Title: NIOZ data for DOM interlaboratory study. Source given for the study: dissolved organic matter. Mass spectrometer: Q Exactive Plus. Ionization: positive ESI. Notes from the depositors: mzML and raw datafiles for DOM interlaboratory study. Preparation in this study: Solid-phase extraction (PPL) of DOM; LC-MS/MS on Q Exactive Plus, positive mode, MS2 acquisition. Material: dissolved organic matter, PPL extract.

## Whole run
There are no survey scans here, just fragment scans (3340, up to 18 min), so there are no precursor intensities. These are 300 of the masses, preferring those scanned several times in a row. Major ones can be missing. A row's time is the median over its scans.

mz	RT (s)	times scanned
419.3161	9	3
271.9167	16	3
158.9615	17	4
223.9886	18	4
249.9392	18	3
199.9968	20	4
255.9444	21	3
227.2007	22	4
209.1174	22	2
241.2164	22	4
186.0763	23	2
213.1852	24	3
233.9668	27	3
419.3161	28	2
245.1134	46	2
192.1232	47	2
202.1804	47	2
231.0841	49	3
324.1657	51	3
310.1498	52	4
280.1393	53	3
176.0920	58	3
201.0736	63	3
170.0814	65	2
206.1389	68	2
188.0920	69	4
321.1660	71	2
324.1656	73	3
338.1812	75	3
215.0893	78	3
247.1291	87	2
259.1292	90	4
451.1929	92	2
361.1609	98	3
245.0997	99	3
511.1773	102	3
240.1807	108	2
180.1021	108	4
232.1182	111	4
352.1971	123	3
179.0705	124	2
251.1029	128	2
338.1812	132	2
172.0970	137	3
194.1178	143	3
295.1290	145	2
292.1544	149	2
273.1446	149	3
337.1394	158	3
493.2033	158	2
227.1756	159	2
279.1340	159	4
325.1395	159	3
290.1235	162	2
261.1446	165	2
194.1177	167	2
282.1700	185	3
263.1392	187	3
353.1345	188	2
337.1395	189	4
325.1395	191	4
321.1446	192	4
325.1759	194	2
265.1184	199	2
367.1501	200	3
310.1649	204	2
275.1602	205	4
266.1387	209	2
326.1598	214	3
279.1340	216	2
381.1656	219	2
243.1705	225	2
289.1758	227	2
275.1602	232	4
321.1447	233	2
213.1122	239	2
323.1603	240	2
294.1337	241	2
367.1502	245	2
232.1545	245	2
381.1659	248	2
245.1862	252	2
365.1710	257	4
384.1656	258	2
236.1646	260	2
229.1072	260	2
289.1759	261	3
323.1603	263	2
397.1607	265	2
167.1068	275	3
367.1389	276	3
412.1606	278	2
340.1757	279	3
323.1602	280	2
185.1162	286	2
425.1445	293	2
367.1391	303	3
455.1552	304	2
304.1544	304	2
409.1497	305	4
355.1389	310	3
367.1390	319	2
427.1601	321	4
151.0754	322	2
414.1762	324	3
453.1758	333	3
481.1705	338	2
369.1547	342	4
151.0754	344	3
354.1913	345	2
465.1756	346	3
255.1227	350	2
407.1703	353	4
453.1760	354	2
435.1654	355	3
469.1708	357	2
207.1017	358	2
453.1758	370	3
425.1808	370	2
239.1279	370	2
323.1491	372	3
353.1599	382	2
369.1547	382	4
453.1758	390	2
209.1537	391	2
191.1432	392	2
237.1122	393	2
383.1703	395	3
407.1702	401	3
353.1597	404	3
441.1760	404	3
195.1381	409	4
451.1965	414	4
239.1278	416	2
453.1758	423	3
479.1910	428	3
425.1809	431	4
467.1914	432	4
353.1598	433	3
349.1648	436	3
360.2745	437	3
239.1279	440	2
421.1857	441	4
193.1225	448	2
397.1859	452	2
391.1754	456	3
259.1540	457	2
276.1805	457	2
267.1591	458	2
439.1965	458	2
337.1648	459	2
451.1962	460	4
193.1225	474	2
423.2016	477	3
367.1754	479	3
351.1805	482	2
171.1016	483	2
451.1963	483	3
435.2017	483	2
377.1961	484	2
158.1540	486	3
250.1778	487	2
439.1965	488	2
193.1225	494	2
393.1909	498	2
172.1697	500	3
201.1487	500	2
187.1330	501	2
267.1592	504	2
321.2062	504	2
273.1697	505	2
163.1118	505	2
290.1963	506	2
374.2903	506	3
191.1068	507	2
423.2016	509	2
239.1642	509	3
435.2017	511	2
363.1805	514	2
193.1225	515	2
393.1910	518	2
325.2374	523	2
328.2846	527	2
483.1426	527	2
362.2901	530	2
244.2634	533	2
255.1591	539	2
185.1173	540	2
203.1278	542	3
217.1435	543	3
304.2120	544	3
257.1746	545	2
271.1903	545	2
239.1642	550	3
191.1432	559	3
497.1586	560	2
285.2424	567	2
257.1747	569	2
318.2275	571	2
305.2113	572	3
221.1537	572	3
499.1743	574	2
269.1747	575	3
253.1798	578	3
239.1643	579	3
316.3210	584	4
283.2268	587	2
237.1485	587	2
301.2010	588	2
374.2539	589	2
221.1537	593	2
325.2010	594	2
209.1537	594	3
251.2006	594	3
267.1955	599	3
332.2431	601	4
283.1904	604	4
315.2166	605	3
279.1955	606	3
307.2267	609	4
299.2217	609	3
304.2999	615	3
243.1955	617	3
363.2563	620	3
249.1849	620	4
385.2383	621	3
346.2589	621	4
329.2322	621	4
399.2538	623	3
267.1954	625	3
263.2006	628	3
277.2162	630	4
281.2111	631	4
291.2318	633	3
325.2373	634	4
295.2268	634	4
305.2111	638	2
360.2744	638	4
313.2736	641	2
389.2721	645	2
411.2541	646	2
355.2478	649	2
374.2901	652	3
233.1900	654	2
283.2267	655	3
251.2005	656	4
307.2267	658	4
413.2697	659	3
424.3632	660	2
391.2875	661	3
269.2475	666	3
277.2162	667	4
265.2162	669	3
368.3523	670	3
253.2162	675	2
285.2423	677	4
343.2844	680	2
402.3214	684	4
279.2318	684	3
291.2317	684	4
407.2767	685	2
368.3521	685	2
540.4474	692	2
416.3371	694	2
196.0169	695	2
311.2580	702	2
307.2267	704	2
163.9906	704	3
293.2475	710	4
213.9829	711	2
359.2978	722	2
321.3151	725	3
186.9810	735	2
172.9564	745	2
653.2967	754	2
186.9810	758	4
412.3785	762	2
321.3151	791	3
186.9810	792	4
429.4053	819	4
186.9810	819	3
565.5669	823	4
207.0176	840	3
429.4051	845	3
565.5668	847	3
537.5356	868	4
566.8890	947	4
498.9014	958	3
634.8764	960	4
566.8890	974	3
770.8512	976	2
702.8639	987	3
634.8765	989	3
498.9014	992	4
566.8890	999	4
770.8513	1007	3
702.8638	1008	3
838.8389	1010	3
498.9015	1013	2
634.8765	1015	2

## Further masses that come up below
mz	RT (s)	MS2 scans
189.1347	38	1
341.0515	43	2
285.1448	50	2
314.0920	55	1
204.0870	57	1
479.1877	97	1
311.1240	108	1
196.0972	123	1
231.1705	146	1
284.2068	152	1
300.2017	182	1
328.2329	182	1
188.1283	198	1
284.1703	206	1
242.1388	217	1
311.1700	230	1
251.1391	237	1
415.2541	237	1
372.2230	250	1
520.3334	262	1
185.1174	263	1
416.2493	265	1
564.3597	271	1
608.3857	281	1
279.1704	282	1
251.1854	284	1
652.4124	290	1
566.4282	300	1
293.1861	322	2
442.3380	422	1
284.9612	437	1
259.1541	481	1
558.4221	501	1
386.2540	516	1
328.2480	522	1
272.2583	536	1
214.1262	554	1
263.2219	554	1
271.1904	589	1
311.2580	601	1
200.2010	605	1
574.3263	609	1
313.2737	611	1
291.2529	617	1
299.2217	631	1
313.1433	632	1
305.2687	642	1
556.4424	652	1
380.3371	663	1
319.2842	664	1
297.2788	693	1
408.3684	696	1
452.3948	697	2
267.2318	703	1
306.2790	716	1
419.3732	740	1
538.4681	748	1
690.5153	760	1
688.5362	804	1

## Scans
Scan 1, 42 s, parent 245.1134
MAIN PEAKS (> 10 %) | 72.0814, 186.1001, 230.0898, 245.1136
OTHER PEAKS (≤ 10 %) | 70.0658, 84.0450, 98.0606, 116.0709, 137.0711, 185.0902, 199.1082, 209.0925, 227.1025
[M+H]+ of C10H16N2O5, probably palythine, COC1C(=N)CC(O)(CO)CC1=NCC(=O)O.
Possible structures for C10H16N2O5 [M+H]+ (probability): palythine, COC1C(=N)CC(O)(CO)CC1=NCC(=O)O (83%) | something else (17%)

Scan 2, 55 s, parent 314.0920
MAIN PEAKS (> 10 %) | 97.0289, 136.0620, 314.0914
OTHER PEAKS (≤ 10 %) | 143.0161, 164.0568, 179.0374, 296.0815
[M+H]+ of 5'-Deoxy-5'-(methylsulfinyl)adenosine (C11H15N5O4S); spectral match. CS(=O)CC1OC(n2cnc3c(N)ncnc32)C(O)C1O

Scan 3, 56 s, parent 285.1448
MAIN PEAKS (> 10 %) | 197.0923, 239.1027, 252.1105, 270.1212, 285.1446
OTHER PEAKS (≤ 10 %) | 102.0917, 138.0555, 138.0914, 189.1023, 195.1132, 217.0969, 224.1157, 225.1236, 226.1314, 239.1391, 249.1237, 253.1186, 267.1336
Precursor loses CH4O to 253.1186, CH2O2 to 239.1391, C2H6O to 239.1027, C2H4O2 to 225.1236. [M+H]+ of C13H20N2O5, probably Palythene, CC=CNC1=C(OC)C(=NCC(=O)O)CC(O)(CO)C1. Class: Carboxylic acids and derivatives.
Possible structures for C13H20N2O5 [M+H]+ (probability): Palythene, CC=CNC1=C(OC)C(=NCC(=O)O)CC(O)(CO)C1 (76%) | something else (24%)

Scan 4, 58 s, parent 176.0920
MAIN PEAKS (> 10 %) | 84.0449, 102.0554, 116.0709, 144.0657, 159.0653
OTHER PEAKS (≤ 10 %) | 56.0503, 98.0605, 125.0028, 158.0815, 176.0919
Precursor loses NH3 to 159.0653, CH4O to 144.0657, C2H4O2 to 116.0709. [M+H]+ of C7H13NO4; best candidate, uncertain: dimethyl 2-aminopentanedioate, COC(=O)CCC(N)C(=O)OC.
Possible structures for C7H13NO4 [M+H]+ (probability): dimethyl 2-aminopentanedioate, COC(=O)CCC(N)C(=O)OC (70%) | something else (30%)

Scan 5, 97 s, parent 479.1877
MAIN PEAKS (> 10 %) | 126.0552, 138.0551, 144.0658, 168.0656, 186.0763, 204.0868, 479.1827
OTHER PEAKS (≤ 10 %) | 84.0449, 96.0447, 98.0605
Likely (NAG)(NAM)-None, CC(=O)NC1C(OC2C(CO)OC(O)C(NC(C)=O)C2OC(C)C(=O)O)OC(CO)C(O)C1O or a close isomer (C19H32N2O13, [M+H-H2O]+). Class: Organooxygen compounds.
Possible structures (probability): (NAG)(NAM)-None, CC(=O)NC1C(OC2C(CO)OC(O)C(NC(C)=O)C2OC(C)C(=O)O)OC(CO)C(O)C1O as [M+H-H2O]+ (48%) | (NAG)(anNAM)-None, CC(=O)NC1C(OC2C3COC(O3)C(NC(C)=O)C2OC(C)C(=O)O)OC(CO)C(O)C1O as [M+H]+ (7%) | beta-MurNAc-(1->4)-GlcpNAc, CC(=O)NC1C(O)OC(CO)C(OC2OC(CO)C(O)C(OC(C)C(=O)O)C2NC(C)=O)C1O as [M+H-H2O]+ (7%) | CC(=O)NC1C(OC(=O)C(C)OC2C(O)C(CO)OC(O)C2NC(C)=O)OC(CO)C(O)C1O as [M+H-H2O]+ (3%) | something else (35%)

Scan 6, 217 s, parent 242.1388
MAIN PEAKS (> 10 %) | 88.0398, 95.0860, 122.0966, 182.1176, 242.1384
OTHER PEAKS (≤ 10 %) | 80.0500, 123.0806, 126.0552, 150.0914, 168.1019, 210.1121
Precursor loses C2H4O2 to 182.1176. [M+H]+ of C12H19NO4; best candidate, uncertain: C=C(C)C1CNC(C(=O)OC)C1CC(=O)OC. Class: Carboxylic acids and derivatives.
Possible structures for C12H19NO4 [M+H]+ (probability): C=C(C)C1CNC(C(=O)OC)C1CC(=O)OC (63%) | something else (37%)

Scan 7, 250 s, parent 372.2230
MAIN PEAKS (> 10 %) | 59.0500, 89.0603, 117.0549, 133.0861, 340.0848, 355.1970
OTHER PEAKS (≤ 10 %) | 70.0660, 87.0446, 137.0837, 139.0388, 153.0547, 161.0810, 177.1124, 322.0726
Precursor loses NH3 to 355.1970. [M+NH4]+ of C15H30O9, probably COC(=O)COCCOCCOCCOCCOCCOCCO.
Possible structures for C15H30O9 [M+NH4]+ (probability): COC(=O)COCCOCCOCCOCCOCCOCCO (70%) | O=C(O)CCOCCOCCOCCOCCOCCOCCO (5%) | something else (25%)

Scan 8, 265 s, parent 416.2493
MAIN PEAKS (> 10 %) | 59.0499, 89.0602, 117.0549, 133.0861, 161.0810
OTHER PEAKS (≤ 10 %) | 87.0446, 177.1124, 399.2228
[M+NH4]+ of C17H34O10, probably COC(=O)COCCOCCOCCOCCOCCOCCOCCO.
Possible structures for C17H34O10 [M+NH4]+ (probability): COC(=O)COCCOCCOCCOCCOCCOCCOCCO (70%) | O=C(O)CCOCCOCCOCCOCCOCCOCCOCCO (4%) | something else (26%)

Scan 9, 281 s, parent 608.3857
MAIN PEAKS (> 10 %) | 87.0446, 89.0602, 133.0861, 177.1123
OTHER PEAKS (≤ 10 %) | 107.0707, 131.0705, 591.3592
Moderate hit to HO-PEG13-OH, OCCOCCOCCOCCOCCOCCOCCOCCOCCOCCOCCOCCOCCO; C26H54O14 as [M+NH4]+. The formula is firmer than the structure.

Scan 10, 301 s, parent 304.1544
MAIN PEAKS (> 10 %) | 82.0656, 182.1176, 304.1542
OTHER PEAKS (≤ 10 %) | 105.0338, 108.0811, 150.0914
[M+H]+ of Cocaine (C17H21NO4); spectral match. COC(=O)C1C(OC(=O)c2ccccc2)CC2CCC1N2C Regioisomers cannot be ruled out by MS2.

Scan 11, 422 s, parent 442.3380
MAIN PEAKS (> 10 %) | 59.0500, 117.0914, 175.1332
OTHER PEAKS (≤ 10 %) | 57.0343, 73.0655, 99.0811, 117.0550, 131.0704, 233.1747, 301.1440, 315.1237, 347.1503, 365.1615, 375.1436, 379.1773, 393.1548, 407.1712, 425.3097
[M+NH4]+ of C21H44O8, probably PPG (7), CC(O)COC(C)COC(C)COC(C)COC(C)COC(C)COC(C)CO.
Possible structures for C21H44O8 [M+NH4]+ (probability): PPG (7), CC(O)COC(C)COC(C)COC(C)COC(C)COC(C)COC(C)CO (82%) | CC(O)COCC(C)OCC(C)OCC(C)OCC(C)OCC(C)OCC(C)O (3%) | something else (15%)

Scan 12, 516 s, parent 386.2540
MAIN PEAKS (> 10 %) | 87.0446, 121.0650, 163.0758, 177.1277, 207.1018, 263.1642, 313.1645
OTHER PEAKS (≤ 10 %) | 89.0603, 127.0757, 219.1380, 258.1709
[M+NH4]+ of C20H32O6, probably Cc1cc(CCC(=O)OCCOCCOCCO)cc(C(C)(C)C)c1O.
Possible structures for C20H32O6 [M+NH4]+ (probability): Cc1cc(CCC(=O)OCCOCCOCCO)cc(C(C)(C)C)c1O (79%) | something else (21%)

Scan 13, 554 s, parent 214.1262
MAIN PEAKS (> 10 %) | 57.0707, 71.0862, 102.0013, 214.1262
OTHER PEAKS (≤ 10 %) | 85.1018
Octhilinone, CCCCCCCCn1sccc1=O; C11H19NOS, [M+H]+. No standard was run.
Possible structures for C11H19NOS [M+H]+ (probability): Octhilinone, CCCCCCCCn1sccc1=O (95%) | something else (5%)

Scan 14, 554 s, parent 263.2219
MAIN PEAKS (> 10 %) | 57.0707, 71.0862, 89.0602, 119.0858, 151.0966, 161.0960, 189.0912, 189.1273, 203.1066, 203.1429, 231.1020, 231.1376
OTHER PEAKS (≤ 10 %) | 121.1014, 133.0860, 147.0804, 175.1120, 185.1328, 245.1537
[M+H]+ of C14H30O4; a weak lead is 2-[2-(2-octoxyethoxy)ethoxy]ethanol, CCCCCCCCOCCOCCOCCO or something close to it.
Possible structures for C14H30O4 [M+H]+ (probability): 2-[2-(2-octoxyethoxy)ethoxy]ethanol, CCCCCCCCOCCOCCOCCO (37%) | something else (63%)

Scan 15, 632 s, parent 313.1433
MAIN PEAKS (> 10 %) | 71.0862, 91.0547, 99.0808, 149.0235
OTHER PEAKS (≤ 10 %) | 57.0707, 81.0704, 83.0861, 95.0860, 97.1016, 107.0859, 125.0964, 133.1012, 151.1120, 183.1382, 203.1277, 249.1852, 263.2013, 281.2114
Likely Benzyl butyl phthalate, CCCCOC(=O)c1ccccc1C(=O)OCc1ccccc1 or a close isomer (C19H20O4, [M+H]+).

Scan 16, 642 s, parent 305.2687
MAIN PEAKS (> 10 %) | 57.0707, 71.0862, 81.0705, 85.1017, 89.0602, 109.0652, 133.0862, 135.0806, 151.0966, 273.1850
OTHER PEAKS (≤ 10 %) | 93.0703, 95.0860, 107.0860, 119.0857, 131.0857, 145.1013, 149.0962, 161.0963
[M+H]+ of C17H36O4; a weak lead is 2-[2-(2-undecoxyethoxy)ethoxy]ethanol, CCCCCCCCCCCOCCOCCOCCO or something close to it.

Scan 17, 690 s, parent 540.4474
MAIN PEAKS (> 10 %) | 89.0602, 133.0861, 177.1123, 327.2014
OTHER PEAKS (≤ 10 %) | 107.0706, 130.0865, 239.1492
[M+NH4]+ of C28H58O8; a weak lead is CCCCCCCCCCCCCCOCCOCCOCCOCCOCCOCCOCCO or something close to it. Class: Organooxygen compounds.

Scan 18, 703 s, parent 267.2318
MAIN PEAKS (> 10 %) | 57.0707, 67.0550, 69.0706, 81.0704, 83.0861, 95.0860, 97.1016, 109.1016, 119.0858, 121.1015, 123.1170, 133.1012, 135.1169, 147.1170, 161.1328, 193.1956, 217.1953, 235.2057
Precursor loses CH4O to 235.2057. Tentatively the lipid FA 16:1;O methyl ester (C17H32O3, [M+H-H2O]+).

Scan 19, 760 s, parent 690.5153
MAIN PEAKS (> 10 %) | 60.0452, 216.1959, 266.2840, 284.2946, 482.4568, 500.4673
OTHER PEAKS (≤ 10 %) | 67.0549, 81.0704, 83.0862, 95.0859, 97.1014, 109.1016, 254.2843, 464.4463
Likely the lipid HexCer 31:1;O4 (C37H71NO10, [M+H]+).

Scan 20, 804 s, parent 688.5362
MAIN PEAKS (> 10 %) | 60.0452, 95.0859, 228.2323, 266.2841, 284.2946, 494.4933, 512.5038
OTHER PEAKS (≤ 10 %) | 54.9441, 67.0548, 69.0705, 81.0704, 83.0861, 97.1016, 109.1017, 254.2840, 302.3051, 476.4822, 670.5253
Likely alpha-glucuronyl ceramide, CCCCCCCCCCCCCCCC(O)C(COC1OC(C(=O)O)C(O)C(O)C1O)NC(=O)CCCCCCCCCCCCC or a close isomer (C38H73NO9, [M+H]+). Class: Sphingolipids.

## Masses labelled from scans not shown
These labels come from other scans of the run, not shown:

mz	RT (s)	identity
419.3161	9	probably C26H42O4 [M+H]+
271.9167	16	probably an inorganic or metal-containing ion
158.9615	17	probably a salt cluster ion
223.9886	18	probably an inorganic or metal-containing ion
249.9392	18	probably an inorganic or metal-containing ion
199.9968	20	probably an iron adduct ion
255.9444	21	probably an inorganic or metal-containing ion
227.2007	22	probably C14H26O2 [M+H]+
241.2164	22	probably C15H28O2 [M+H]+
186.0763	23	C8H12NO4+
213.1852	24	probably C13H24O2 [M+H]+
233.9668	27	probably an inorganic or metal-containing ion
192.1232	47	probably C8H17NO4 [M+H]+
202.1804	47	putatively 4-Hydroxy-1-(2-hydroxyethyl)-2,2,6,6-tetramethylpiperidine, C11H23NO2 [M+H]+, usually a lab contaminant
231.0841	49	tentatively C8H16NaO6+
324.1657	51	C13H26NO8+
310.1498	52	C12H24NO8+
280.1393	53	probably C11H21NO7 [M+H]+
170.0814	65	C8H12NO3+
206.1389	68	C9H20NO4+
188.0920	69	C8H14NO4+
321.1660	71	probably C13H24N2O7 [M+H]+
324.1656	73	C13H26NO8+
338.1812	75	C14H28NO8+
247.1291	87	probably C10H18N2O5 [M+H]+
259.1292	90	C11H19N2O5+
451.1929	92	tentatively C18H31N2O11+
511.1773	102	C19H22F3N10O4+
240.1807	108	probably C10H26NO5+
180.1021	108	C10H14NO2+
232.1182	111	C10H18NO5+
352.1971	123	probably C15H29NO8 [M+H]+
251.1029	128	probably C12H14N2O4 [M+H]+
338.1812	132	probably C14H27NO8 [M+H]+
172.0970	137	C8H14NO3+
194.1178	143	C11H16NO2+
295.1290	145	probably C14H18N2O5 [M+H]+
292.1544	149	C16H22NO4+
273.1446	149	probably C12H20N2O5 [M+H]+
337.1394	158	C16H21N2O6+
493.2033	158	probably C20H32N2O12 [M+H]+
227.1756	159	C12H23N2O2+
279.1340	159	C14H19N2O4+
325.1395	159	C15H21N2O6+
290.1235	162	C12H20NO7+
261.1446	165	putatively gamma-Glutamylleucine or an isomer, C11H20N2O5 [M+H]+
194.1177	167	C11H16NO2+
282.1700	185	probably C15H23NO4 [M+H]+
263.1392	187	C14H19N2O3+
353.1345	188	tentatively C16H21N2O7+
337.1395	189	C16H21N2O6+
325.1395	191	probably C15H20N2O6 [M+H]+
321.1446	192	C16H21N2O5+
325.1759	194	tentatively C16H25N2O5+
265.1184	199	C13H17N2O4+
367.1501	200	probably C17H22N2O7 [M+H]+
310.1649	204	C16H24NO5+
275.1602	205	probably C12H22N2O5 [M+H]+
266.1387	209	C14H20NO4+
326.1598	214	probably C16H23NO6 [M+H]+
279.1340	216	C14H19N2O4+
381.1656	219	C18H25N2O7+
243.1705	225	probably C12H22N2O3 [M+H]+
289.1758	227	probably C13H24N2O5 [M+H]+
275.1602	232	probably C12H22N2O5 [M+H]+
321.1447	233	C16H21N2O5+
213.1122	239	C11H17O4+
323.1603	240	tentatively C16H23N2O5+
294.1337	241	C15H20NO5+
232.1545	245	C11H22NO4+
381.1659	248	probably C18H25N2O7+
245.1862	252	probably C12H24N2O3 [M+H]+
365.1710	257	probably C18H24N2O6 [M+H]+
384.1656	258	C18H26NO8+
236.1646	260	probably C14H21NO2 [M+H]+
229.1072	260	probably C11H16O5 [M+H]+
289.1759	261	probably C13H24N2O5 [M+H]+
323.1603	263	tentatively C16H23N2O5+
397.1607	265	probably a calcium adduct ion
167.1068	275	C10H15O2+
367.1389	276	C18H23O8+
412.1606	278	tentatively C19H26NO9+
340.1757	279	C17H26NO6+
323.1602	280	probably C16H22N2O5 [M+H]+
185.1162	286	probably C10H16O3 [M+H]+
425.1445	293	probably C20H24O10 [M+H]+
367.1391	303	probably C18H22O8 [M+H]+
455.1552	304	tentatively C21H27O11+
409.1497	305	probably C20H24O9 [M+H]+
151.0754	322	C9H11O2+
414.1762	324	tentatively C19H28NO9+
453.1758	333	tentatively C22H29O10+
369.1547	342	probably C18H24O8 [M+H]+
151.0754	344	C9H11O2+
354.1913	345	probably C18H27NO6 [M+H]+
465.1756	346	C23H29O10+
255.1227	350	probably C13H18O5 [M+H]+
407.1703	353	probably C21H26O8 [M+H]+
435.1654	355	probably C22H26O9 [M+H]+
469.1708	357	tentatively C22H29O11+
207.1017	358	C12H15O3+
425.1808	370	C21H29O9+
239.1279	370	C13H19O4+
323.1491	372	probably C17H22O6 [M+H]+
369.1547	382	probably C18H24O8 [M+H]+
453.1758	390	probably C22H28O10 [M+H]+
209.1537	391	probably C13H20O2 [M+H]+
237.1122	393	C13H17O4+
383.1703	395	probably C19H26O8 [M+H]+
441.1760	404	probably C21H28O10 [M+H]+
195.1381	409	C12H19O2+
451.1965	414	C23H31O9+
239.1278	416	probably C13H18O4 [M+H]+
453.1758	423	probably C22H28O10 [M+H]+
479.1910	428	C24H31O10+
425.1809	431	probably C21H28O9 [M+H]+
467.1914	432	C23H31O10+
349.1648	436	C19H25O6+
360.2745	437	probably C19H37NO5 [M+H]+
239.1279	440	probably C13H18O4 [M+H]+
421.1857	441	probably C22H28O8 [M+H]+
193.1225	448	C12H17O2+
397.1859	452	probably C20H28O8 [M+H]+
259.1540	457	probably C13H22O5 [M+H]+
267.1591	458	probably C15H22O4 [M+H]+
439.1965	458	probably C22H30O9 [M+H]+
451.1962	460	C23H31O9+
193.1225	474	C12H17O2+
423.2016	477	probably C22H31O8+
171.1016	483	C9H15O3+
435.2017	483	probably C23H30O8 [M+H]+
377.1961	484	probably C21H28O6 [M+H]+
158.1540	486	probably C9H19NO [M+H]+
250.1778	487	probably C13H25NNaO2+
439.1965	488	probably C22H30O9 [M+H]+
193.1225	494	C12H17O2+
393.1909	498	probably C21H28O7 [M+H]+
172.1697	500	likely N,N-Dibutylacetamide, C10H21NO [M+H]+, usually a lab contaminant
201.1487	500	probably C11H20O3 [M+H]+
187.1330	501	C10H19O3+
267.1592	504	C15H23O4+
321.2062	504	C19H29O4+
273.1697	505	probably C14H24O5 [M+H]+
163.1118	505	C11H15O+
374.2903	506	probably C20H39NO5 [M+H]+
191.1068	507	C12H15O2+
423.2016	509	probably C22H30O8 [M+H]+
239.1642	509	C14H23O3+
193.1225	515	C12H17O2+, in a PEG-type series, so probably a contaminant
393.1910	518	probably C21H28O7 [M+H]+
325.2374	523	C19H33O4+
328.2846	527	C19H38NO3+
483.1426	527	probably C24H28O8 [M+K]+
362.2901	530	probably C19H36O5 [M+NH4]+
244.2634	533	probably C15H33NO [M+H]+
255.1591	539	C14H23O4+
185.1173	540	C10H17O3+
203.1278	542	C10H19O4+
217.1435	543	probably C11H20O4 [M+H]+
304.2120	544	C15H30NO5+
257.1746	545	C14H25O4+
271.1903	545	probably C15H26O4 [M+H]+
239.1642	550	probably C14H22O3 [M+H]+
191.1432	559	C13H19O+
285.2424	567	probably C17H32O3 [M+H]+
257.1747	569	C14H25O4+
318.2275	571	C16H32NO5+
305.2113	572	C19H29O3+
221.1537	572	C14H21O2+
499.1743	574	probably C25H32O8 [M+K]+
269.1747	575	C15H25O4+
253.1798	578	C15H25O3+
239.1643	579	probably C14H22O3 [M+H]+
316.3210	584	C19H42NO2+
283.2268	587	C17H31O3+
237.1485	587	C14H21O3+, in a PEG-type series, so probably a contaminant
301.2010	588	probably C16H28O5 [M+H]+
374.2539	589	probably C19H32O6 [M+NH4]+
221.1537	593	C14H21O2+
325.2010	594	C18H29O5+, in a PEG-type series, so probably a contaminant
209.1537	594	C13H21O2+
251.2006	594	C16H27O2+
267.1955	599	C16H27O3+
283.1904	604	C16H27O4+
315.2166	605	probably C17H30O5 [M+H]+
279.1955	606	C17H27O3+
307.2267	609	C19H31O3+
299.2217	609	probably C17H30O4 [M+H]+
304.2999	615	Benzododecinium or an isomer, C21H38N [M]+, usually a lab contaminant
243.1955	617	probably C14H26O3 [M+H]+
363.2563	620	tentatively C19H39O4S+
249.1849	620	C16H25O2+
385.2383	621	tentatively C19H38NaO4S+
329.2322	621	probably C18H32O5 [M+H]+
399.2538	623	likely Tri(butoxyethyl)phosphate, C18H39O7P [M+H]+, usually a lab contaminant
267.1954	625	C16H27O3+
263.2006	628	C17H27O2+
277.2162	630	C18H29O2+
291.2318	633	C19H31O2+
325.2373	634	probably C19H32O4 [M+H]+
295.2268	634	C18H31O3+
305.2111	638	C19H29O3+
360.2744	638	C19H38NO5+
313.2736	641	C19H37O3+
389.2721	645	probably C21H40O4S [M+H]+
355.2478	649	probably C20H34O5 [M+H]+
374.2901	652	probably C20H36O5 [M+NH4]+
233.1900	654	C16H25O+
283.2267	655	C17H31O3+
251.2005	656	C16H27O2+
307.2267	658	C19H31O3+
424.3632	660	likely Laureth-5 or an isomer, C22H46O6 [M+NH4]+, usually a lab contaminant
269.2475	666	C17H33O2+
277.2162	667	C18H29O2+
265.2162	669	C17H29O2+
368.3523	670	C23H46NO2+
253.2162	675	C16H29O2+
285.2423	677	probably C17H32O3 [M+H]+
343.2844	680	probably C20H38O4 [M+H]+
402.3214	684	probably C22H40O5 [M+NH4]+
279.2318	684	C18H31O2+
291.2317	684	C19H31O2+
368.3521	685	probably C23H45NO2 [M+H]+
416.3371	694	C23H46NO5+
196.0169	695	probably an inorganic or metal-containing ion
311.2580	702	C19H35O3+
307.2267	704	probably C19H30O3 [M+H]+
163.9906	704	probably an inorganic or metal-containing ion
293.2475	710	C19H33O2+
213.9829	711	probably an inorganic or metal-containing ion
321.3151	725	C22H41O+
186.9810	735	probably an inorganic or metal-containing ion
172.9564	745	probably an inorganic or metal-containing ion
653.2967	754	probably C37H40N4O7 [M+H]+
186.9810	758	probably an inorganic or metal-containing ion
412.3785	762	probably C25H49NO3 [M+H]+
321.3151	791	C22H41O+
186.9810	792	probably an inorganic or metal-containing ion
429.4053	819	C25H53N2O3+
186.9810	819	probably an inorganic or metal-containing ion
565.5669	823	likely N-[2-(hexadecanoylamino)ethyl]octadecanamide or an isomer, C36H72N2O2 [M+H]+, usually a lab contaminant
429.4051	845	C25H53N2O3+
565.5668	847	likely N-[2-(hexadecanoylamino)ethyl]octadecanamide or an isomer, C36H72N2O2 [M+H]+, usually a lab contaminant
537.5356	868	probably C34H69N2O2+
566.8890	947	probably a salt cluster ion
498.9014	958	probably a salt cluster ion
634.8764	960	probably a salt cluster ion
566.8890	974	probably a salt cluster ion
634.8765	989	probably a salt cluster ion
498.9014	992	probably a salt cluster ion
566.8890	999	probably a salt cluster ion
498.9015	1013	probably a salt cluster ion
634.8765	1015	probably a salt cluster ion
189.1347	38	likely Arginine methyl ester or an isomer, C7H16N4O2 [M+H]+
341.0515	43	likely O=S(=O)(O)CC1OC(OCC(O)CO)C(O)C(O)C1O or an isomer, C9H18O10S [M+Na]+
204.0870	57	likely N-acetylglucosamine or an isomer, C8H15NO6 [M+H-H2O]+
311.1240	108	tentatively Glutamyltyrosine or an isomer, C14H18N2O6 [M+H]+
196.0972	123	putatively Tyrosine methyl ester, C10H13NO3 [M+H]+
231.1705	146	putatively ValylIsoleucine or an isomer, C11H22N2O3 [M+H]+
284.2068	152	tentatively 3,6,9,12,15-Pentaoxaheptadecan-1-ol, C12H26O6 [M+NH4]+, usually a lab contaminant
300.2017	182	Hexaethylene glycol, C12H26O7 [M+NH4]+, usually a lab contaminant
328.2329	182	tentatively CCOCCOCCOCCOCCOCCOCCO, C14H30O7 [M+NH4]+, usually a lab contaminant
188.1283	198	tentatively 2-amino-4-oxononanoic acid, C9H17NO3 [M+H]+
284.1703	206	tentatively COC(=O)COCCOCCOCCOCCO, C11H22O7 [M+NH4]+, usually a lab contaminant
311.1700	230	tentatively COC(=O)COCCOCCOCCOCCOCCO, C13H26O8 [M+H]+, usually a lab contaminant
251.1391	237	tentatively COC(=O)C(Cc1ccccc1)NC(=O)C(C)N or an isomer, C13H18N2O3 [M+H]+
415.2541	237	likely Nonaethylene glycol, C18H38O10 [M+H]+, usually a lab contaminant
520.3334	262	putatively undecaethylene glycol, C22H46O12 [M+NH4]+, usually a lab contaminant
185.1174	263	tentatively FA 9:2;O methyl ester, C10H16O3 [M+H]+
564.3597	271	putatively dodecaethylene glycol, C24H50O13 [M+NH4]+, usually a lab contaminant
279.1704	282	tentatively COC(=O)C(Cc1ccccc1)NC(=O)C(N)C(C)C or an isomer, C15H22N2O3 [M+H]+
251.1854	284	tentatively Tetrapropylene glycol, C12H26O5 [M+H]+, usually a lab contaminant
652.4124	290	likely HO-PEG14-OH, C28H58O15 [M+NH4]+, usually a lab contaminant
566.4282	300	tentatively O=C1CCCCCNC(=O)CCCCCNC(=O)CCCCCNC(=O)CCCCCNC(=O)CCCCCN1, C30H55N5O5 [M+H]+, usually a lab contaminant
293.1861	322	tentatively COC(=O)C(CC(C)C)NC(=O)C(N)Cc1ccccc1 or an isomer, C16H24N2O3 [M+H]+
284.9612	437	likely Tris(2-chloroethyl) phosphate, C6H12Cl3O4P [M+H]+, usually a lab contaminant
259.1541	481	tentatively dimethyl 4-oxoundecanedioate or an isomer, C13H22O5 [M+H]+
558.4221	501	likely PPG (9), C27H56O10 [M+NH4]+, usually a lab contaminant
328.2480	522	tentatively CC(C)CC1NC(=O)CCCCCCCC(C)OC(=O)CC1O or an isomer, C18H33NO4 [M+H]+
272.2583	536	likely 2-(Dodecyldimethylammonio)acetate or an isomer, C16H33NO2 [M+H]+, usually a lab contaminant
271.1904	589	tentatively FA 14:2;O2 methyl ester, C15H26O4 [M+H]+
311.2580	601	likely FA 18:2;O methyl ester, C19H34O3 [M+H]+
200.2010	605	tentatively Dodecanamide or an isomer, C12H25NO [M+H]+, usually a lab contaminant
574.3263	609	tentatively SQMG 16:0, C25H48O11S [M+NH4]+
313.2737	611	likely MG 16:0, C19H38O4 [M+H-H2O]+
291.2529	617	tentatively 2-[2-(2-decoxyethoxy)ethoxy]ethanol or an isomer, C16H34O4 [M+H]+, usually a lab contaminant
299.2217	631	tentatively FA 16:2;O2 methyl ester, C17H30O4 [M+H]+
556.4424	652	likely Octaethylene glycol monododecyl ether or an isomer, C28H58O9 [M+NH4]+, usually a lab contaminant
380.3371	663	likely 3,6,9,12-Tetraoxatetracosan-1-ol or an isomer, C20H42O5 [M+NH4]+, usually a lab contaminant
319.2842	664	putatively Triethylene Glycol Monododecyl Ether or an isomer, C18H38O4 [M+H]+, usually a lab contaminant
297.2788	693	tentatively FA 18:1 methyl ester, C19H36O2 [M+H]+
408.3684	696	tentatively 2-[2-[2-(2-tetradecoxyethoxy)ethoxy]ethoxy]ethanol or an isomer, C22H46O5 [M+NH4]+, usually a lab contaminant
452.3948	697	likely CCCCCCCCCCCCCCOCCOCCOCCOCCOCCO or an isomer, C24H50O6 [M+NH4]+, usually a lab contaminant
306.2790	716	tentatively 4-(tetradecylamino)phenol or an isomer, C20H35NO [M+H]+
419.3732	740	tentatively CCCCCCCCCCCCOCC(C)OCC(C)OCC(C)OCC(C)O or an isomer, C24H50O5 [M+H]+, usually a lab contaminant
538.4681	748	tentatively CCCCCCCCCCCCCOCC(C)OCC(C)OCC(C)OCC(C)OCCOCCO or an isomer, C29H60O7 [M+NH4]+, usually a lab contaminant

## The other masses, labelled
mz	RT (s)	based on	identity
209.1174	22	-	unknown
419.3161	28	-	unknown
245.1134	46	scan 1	likely palythine, C10H16N2O5 [M+H]+
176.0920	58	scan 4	tentatively dimethyl 2-aminopentanedioate, C7H13NO4 [M+H]+
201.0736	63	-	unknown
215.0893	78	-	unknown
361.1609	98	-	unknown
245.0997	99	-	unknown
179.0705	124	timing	probably [M+H-NH3]+ of the molecule that gives 196.0972 (putatively Tyrosine methyl ester)
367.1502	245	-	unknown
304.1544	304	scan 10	putatively Cocaine, C17H21NO4 [M+H]+
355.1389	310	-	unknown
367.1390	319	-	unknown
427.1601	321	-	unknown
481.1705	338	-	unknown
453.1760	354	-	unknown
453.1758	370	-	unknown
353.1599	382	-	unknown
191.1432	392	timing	probably [M+H-H2O]+ of the molecule that gives 209.1537 (C13H20O2)
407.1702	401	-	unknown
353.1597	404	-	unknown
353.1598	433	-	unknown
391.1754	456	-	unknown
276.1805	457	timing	probably [M+NH4]+ of the molecule that gives 259.1540 (C13H22O5)
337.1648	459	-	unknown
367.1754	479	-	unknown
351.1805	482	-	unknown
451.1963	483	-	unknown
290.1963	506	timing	probably [M+NH4]+ of the molecule that gives 273.1697 (C14H24O5)
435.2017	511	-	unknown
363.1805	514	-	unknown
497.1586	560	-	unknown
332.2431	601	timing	probably [M+NH4]+ of the molecule that gives 315.2166 (C17H30O5)
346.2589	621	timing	probably [M+NH4]+ of the molecule that gives 329.2322 (C18H32O5)
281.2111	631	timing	probably [M+H-H2O]+ of the molecule that gives 299.2217 (tentatively FA 16:2;O2 methyl ester)
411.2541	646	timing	probably [M+Na]+ of the molecule that gives 389.2721 (C21H40O4S)
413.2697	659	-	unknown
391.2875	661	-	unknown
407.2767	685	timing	probably [M+Na]+ of the molecule that gives 402.3214 (C22H40O5)
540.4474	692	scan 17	tentatively CCCCCCCCCCCCCCOCCOCCOCCOCCOCCOCCOCCO or an isomer, C28H58O8 [M+NH4]+, usually a lab contaminant
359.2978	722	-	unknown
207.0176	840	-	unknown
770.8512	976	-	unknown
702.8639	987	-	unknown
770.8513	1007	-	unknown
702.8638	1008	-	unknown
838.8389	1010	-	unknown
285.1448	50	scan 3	likely Palythene, C13H20N2O5 [M+H]+
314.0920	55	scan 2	putatively 5'-Deoxy-5'-(methylsulfinyl)adenosine, C11H15N5O4S [M+H]+
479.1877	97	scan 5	likely (NAG)(NAM)-None or an isomer, C19H32N2O13 [M+H-H2O]+
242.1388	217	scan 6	tentatively C=C(C)C1CNC(C(=O)OC)C1CC(=O)OC, C12H19NO4 [M+H]+
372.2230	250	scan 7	likely COC(=O)COCCOCCOCCOCCOCCOCCO, C15H30O9 [M+NH4]+, usually a lab contaminant
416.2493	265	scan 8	likely COC(=O)COCCOCCOCCOCCOCCOCCOCCO, C17H34O10 [M+NH4]+, usually a lab contaminant
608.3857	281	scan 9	tentatively HO-PEG13-OH or an isomer, C26H54O14 [M+NH4]+, usually a lab contaminant
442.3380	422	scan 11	likely PPG (7), C21H44O8 [M+NH4]+, usually a lab contaminant
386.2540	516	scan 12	likely Cc1cc(CCC(=O)OCCOCCOCCO)cc(C(C)(C)C)c1O, C20H32O6 [M+NH4]+, usually a lab contaminant
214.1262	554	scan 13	Octhilinone, C11H19NOS [M+H]+, usually a lab contaminant
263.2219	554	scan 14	tentatively 2-[2-(2-octoxyethoxy)ethoxy]ethanol or an isomer, C14H30O4 [M+H]+, usually a lab contaminant
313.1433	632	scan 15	likely Benzyl butyl phthalate or an isomer, C19H20O4 [M+H]+, usually a lab contaminant
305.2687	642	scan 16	tentatively 2-[2-(2-undecoxyethoxy)ethoxy]ethanol or an isomer, C17H36O4 [M+H]+, usually a lab contaminant
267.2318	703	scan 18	tentatively FA 16:1;O methyl ester, C17H32O3 [M+H-H2O]+
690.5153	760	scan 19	likely HexCer 31:1;O4, C37H71NO10 [M+H]+
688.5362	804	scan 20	likely alpha-glucuronyl ceramide or an isomer, C38H73NO9 [M+H]+

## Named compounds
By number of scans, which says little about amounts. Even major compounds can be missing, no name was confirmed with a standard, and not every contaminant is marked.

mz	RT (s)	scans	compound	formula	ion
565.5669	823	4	likely N-[2-(hexadecanoylamino)ethyl]octadecanamide or an isomer, usually a lab contaminant	C36H72N2O2	[M+H]+
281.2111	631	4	tentatively FA 16:2;O2 methyl ester	C17H30O4	probably [M+H-H2O]+
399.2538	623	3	likely Tri(butoxyethyl)phosphate, usually a lab contaminant	C18H39O7P	[M+H]+
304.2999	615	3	Benzododecinium or an isomer, usually a lab contaminant	C21H38N	[M]+
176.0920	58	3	tentatively dimethyl 2-aminopentanedioate	C7H13NO4	[M+H]+
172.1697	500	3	likely N,N-Dibutylacetamide, usually a lab contaminant	C10H21NO	[M+H]+
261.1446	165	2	putatively gamma-Glutamylleucine or an isomer	C11H20N2O5	[M+H]+
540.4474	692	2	tentatively CCCCCCCCCCCCCCOCCOCCOCCOCCOCCOCCOCCO or an isomer, usually a lab contaminant	C28H58O8	[M+NH4]+
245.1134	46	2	likely palythine	C10H16N2O5	[M+H]+
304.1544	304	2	putatively Cocaine	C17H21NO4	[M+H]+
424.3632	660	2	likely Laureth-5 or an isomer, usually a lab contaminant	C22H46O6	[M+NH4]+
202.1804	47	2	putatively 4-Hydroxy-1-(2-hydroxyethyl)-2,2,6,6-tetramethylpiperidine, usually a lab contaminant	C11H23NO2	[M+H]+
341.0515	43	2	likely O=S(=O)(O)CC1OC(OCC(O)CO)C(O)C(O)C1O or an isomer	C9H18O10S	[M+Na]+
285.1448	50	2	likely Palythene	C13H20N2O5	[M+H]+
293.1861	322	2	tentatively COC(=O)C(CC(C)C)NC(=O)C(N)Cc1ccccc1 or an isomer	C16H24N2O3	[M+H]+
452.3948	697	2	likely CCCCCCCCCCCCCCOCCOCCOCCOCCOCCO or an isomer, usually a lab contaminant	C24H50O6	[M+NH4]+
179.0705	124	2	putatively Tyrosine methyl ester	C10H13NO3	probably [M+H-NH3]+
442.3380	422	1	likely PPG (7), usually a lab contaminant	C21H44O8	[M+NH4]+
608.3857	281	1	tentatively HO-PEG13-OH or an isomer, usually a lab contaminant	C26H54O14	[M+NH4]+
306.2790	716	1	tentatively 4-(tetradecylamino)phenol or an isomer	C20H35NO	[M+H]+
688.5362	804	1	likely alpha-glucuronyl ceramide or an isomer	C38H73NO9	[M+H]+
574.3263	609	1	tentatively SQMG 16:0	C25H48O11S	[M+NH4]+
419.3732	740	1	tentatively CCCCCCCCCCCCOCC(C)OCC(C)OCC(C)OCC(C)O or an isomer, usually a lab contaminant	C24H50O5	[M+H]+
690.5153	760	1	likely HexCer 31:1;O4	C37H71NO10	[M+H]+
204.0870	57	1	likely N-acetylglucosamine or an isomer	C8H15NO6	[M+H-H2O]+
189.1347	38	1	likely Arginine methyl ester or an isomer	C7H16N4O2	[M+H]+
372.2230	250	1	likely COC(=O)COCCOCCOCCOCCOCCOCCO, usually a lab contaminant	C15H30O9	[M+NH4]+
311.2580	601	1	likely FA 18:2;O methyl ester	C19H34O3	[M+H]+
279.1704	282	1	tentatively COC(=O)C(Cc1ccccc1)NC(=O)C(N)C(C)C or an isomer	C15H22N2O3	[M+H]+
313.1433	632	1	likely Benzyl butyl phthalate or an isomer, usually a lab contaminant	C19H20O4	[M+H]+
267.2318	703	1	tentatively FA 16:1;O methyl ester	C17H32O3	[M+H-H2O]+
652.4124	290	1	likely HO-PEG14-OH, usually a lab contaminant	C28H58O15	[M+NH4]+
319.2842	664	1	putatively Triethylene Glycol Monododecyl Ether or an isomer, usually a lab contaminant	C18H38O4	[M+H]+
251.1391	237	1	tentatively COC(=O)C(Cc1ccccc1)NC(=O)C(C)N or an isomer	C13H18N2O3	[M+H]+
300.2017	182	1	Hexaethylene glycol, usually a lab contaminant	C12H26O7	[M+NH4]+
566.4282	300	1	tentatively O=C1CCCCCNC(=O)CCCCCNC(=O)CCCCCNC(=O)CCCCCNC(=O)CCCCCN1, usually a lab contaminant	C30H55N5O5	[M+H]+
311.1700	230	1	tentatively COC(=O)COCCOCCOCCOCCOCCO, usually a lab contaminant	C13H26O8	[M+H]+
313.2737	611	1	likely MG 16:0	C19H38O4	[M+H-H2O]+
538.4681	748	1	tentatively CCCCCCCCCCCCCOCC(C)OCC(C)OCC(C)OCC(C)OCCOCCO or an isomer, usually a lab contaminant	C29H60O7	[M+NH4]+
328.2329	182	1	tentatively CCOCCOCCOCCOCCOCCOCCO, usually a lab contaminant	C14H30O7	[M+NH4]+
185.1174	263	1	tentatively FA 9:2;O methyl ester	C10H16O3	[M+H]+
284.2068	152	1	tentatively 3,6,9,12,15-Pentaoxaheptadecan-1-ol, usually a lab contaminant	C12H26O6	[M+NH4]+
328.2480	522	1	tentatively CC(C)CC1NC(=O)CCCCCCCC(C)OC(=O)CC1O or an isomer	C18H33NO4	[M+H]+
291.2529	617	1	tentatively 2-[2-(2-decoxyethoxy)ethoxy]ethanol or an isomer, usually a lab contaminant	C16H34O4	[M+H]+
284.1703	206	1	tentatively COC(=O)COCCOCCOCCOCCO, usually a lab contaminant	C11H22O7	[M+NH4]+
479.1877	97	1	likely (NAG)(NAM)-None or an isomer	C19H32N2O13	[M+H-H2O]+
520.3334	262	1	putatively undecaethylene glycol, usually a lab contaminant	C22H46O12	[M+NH4]+
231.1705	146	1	putatively ValylIsoleucine or an isomer	C11H22N2O3	[M+H]+
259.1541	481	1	tentatively dimethyl 4-oxoundecanedioate or an isomer	C13H22O5	[M+H]+
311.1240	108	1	tentatively Glutamyltyrosine or an isomer	C14H18N2O6	[M+H]+
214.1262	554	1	Octhilinone, usually a lab contaminant	C11H19NOS	[M+H]+
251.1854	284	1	tentatively Tetrapropylene glycol, usually a lab contaminant	C12H26O5	[M+H]+
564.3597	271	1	putatively dodecaethylene glycol, usually a lab contaminant	C24H50O13	[M+NH4]+
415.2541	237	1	likely Nonaethylene glycol, usually a lab contaminant	C18H38O10	[M+H]+
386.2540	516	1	likely Cc1cc(CCC(=O)OCCOCCOCCO)cc(C(C)(C)C)c1O, usually a lab contaminant	C20H32O6	[M+NH4]+
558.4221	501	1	likely PPG (9), usually a lab contaminant	C27H56O10	[M+NH4]+
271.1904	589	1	tentatively FA 14:2;O2 methyl ester	C15H26O4	[M+H]+
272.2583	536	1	likely 2-(Dodecyldimethylammonio)acetate or an isomer, usually a lab contaminant	C16H33NO2	[M+H]+
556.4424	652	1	likely Octaethylene glycol monododecyl ether or an isomer, usually a lab contaminant	C28H58O9	[M+NH4]+
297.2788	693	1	tentatively FA 18:1 methyl ester	C19H36O2	[M+H]+
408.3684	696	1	tentatively 2-[2-[2-(2-tetradecoxyethoxy)ethoxy]ethoxy]ethanol or an isomer, usually a lab contaminant	C22H46O5	[M+NH4]+
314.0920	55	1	putatively 5'-Deoxy-5'-(methylsulfinyl)adenosine	C11H15N5O4S	[M+H]+
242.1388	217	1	tentatively C=C(C)C1CNC(C(=O)OC)C1CC(=O)OC	C12H19NO4	[M+H]+
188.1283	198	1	tentatively 2-amino-4-oxononanoic acid	C9H17NO3	[M+H]+
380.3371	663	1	likely 3,6,9,12-Tetraoxatetracosan-1-ol or an isomer, usually a lab contaminant	C20H42O5	[M+NH4]+
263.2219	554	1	tentatively 2-[2-(2-octoxyethoxy)ethoxy]ethanol or an isomer, usually a lab contaminant	C14H30O4	[M+H]+
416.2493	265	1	likely COC(=O)COCCOCCOCCOCCOCCOCCOCCO, usually a lab contaminant	C17H34O10	[M+NH4]+
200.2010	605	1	tentatively Dodecanamide or an isomer, usually a lab contaminant	C12H25NO	[M+H]+
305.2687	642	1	tentatively 2-[2-(2-undecoxyethoxy)ethoxy]ethanol or an isomer, usually a lab contaminant	C17H36O4	[M+H]+
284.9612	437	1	likely Tris(2-chloroethyl) phosphate, usually a lab contaminant	C6H12Cl3O4P	[M+H]+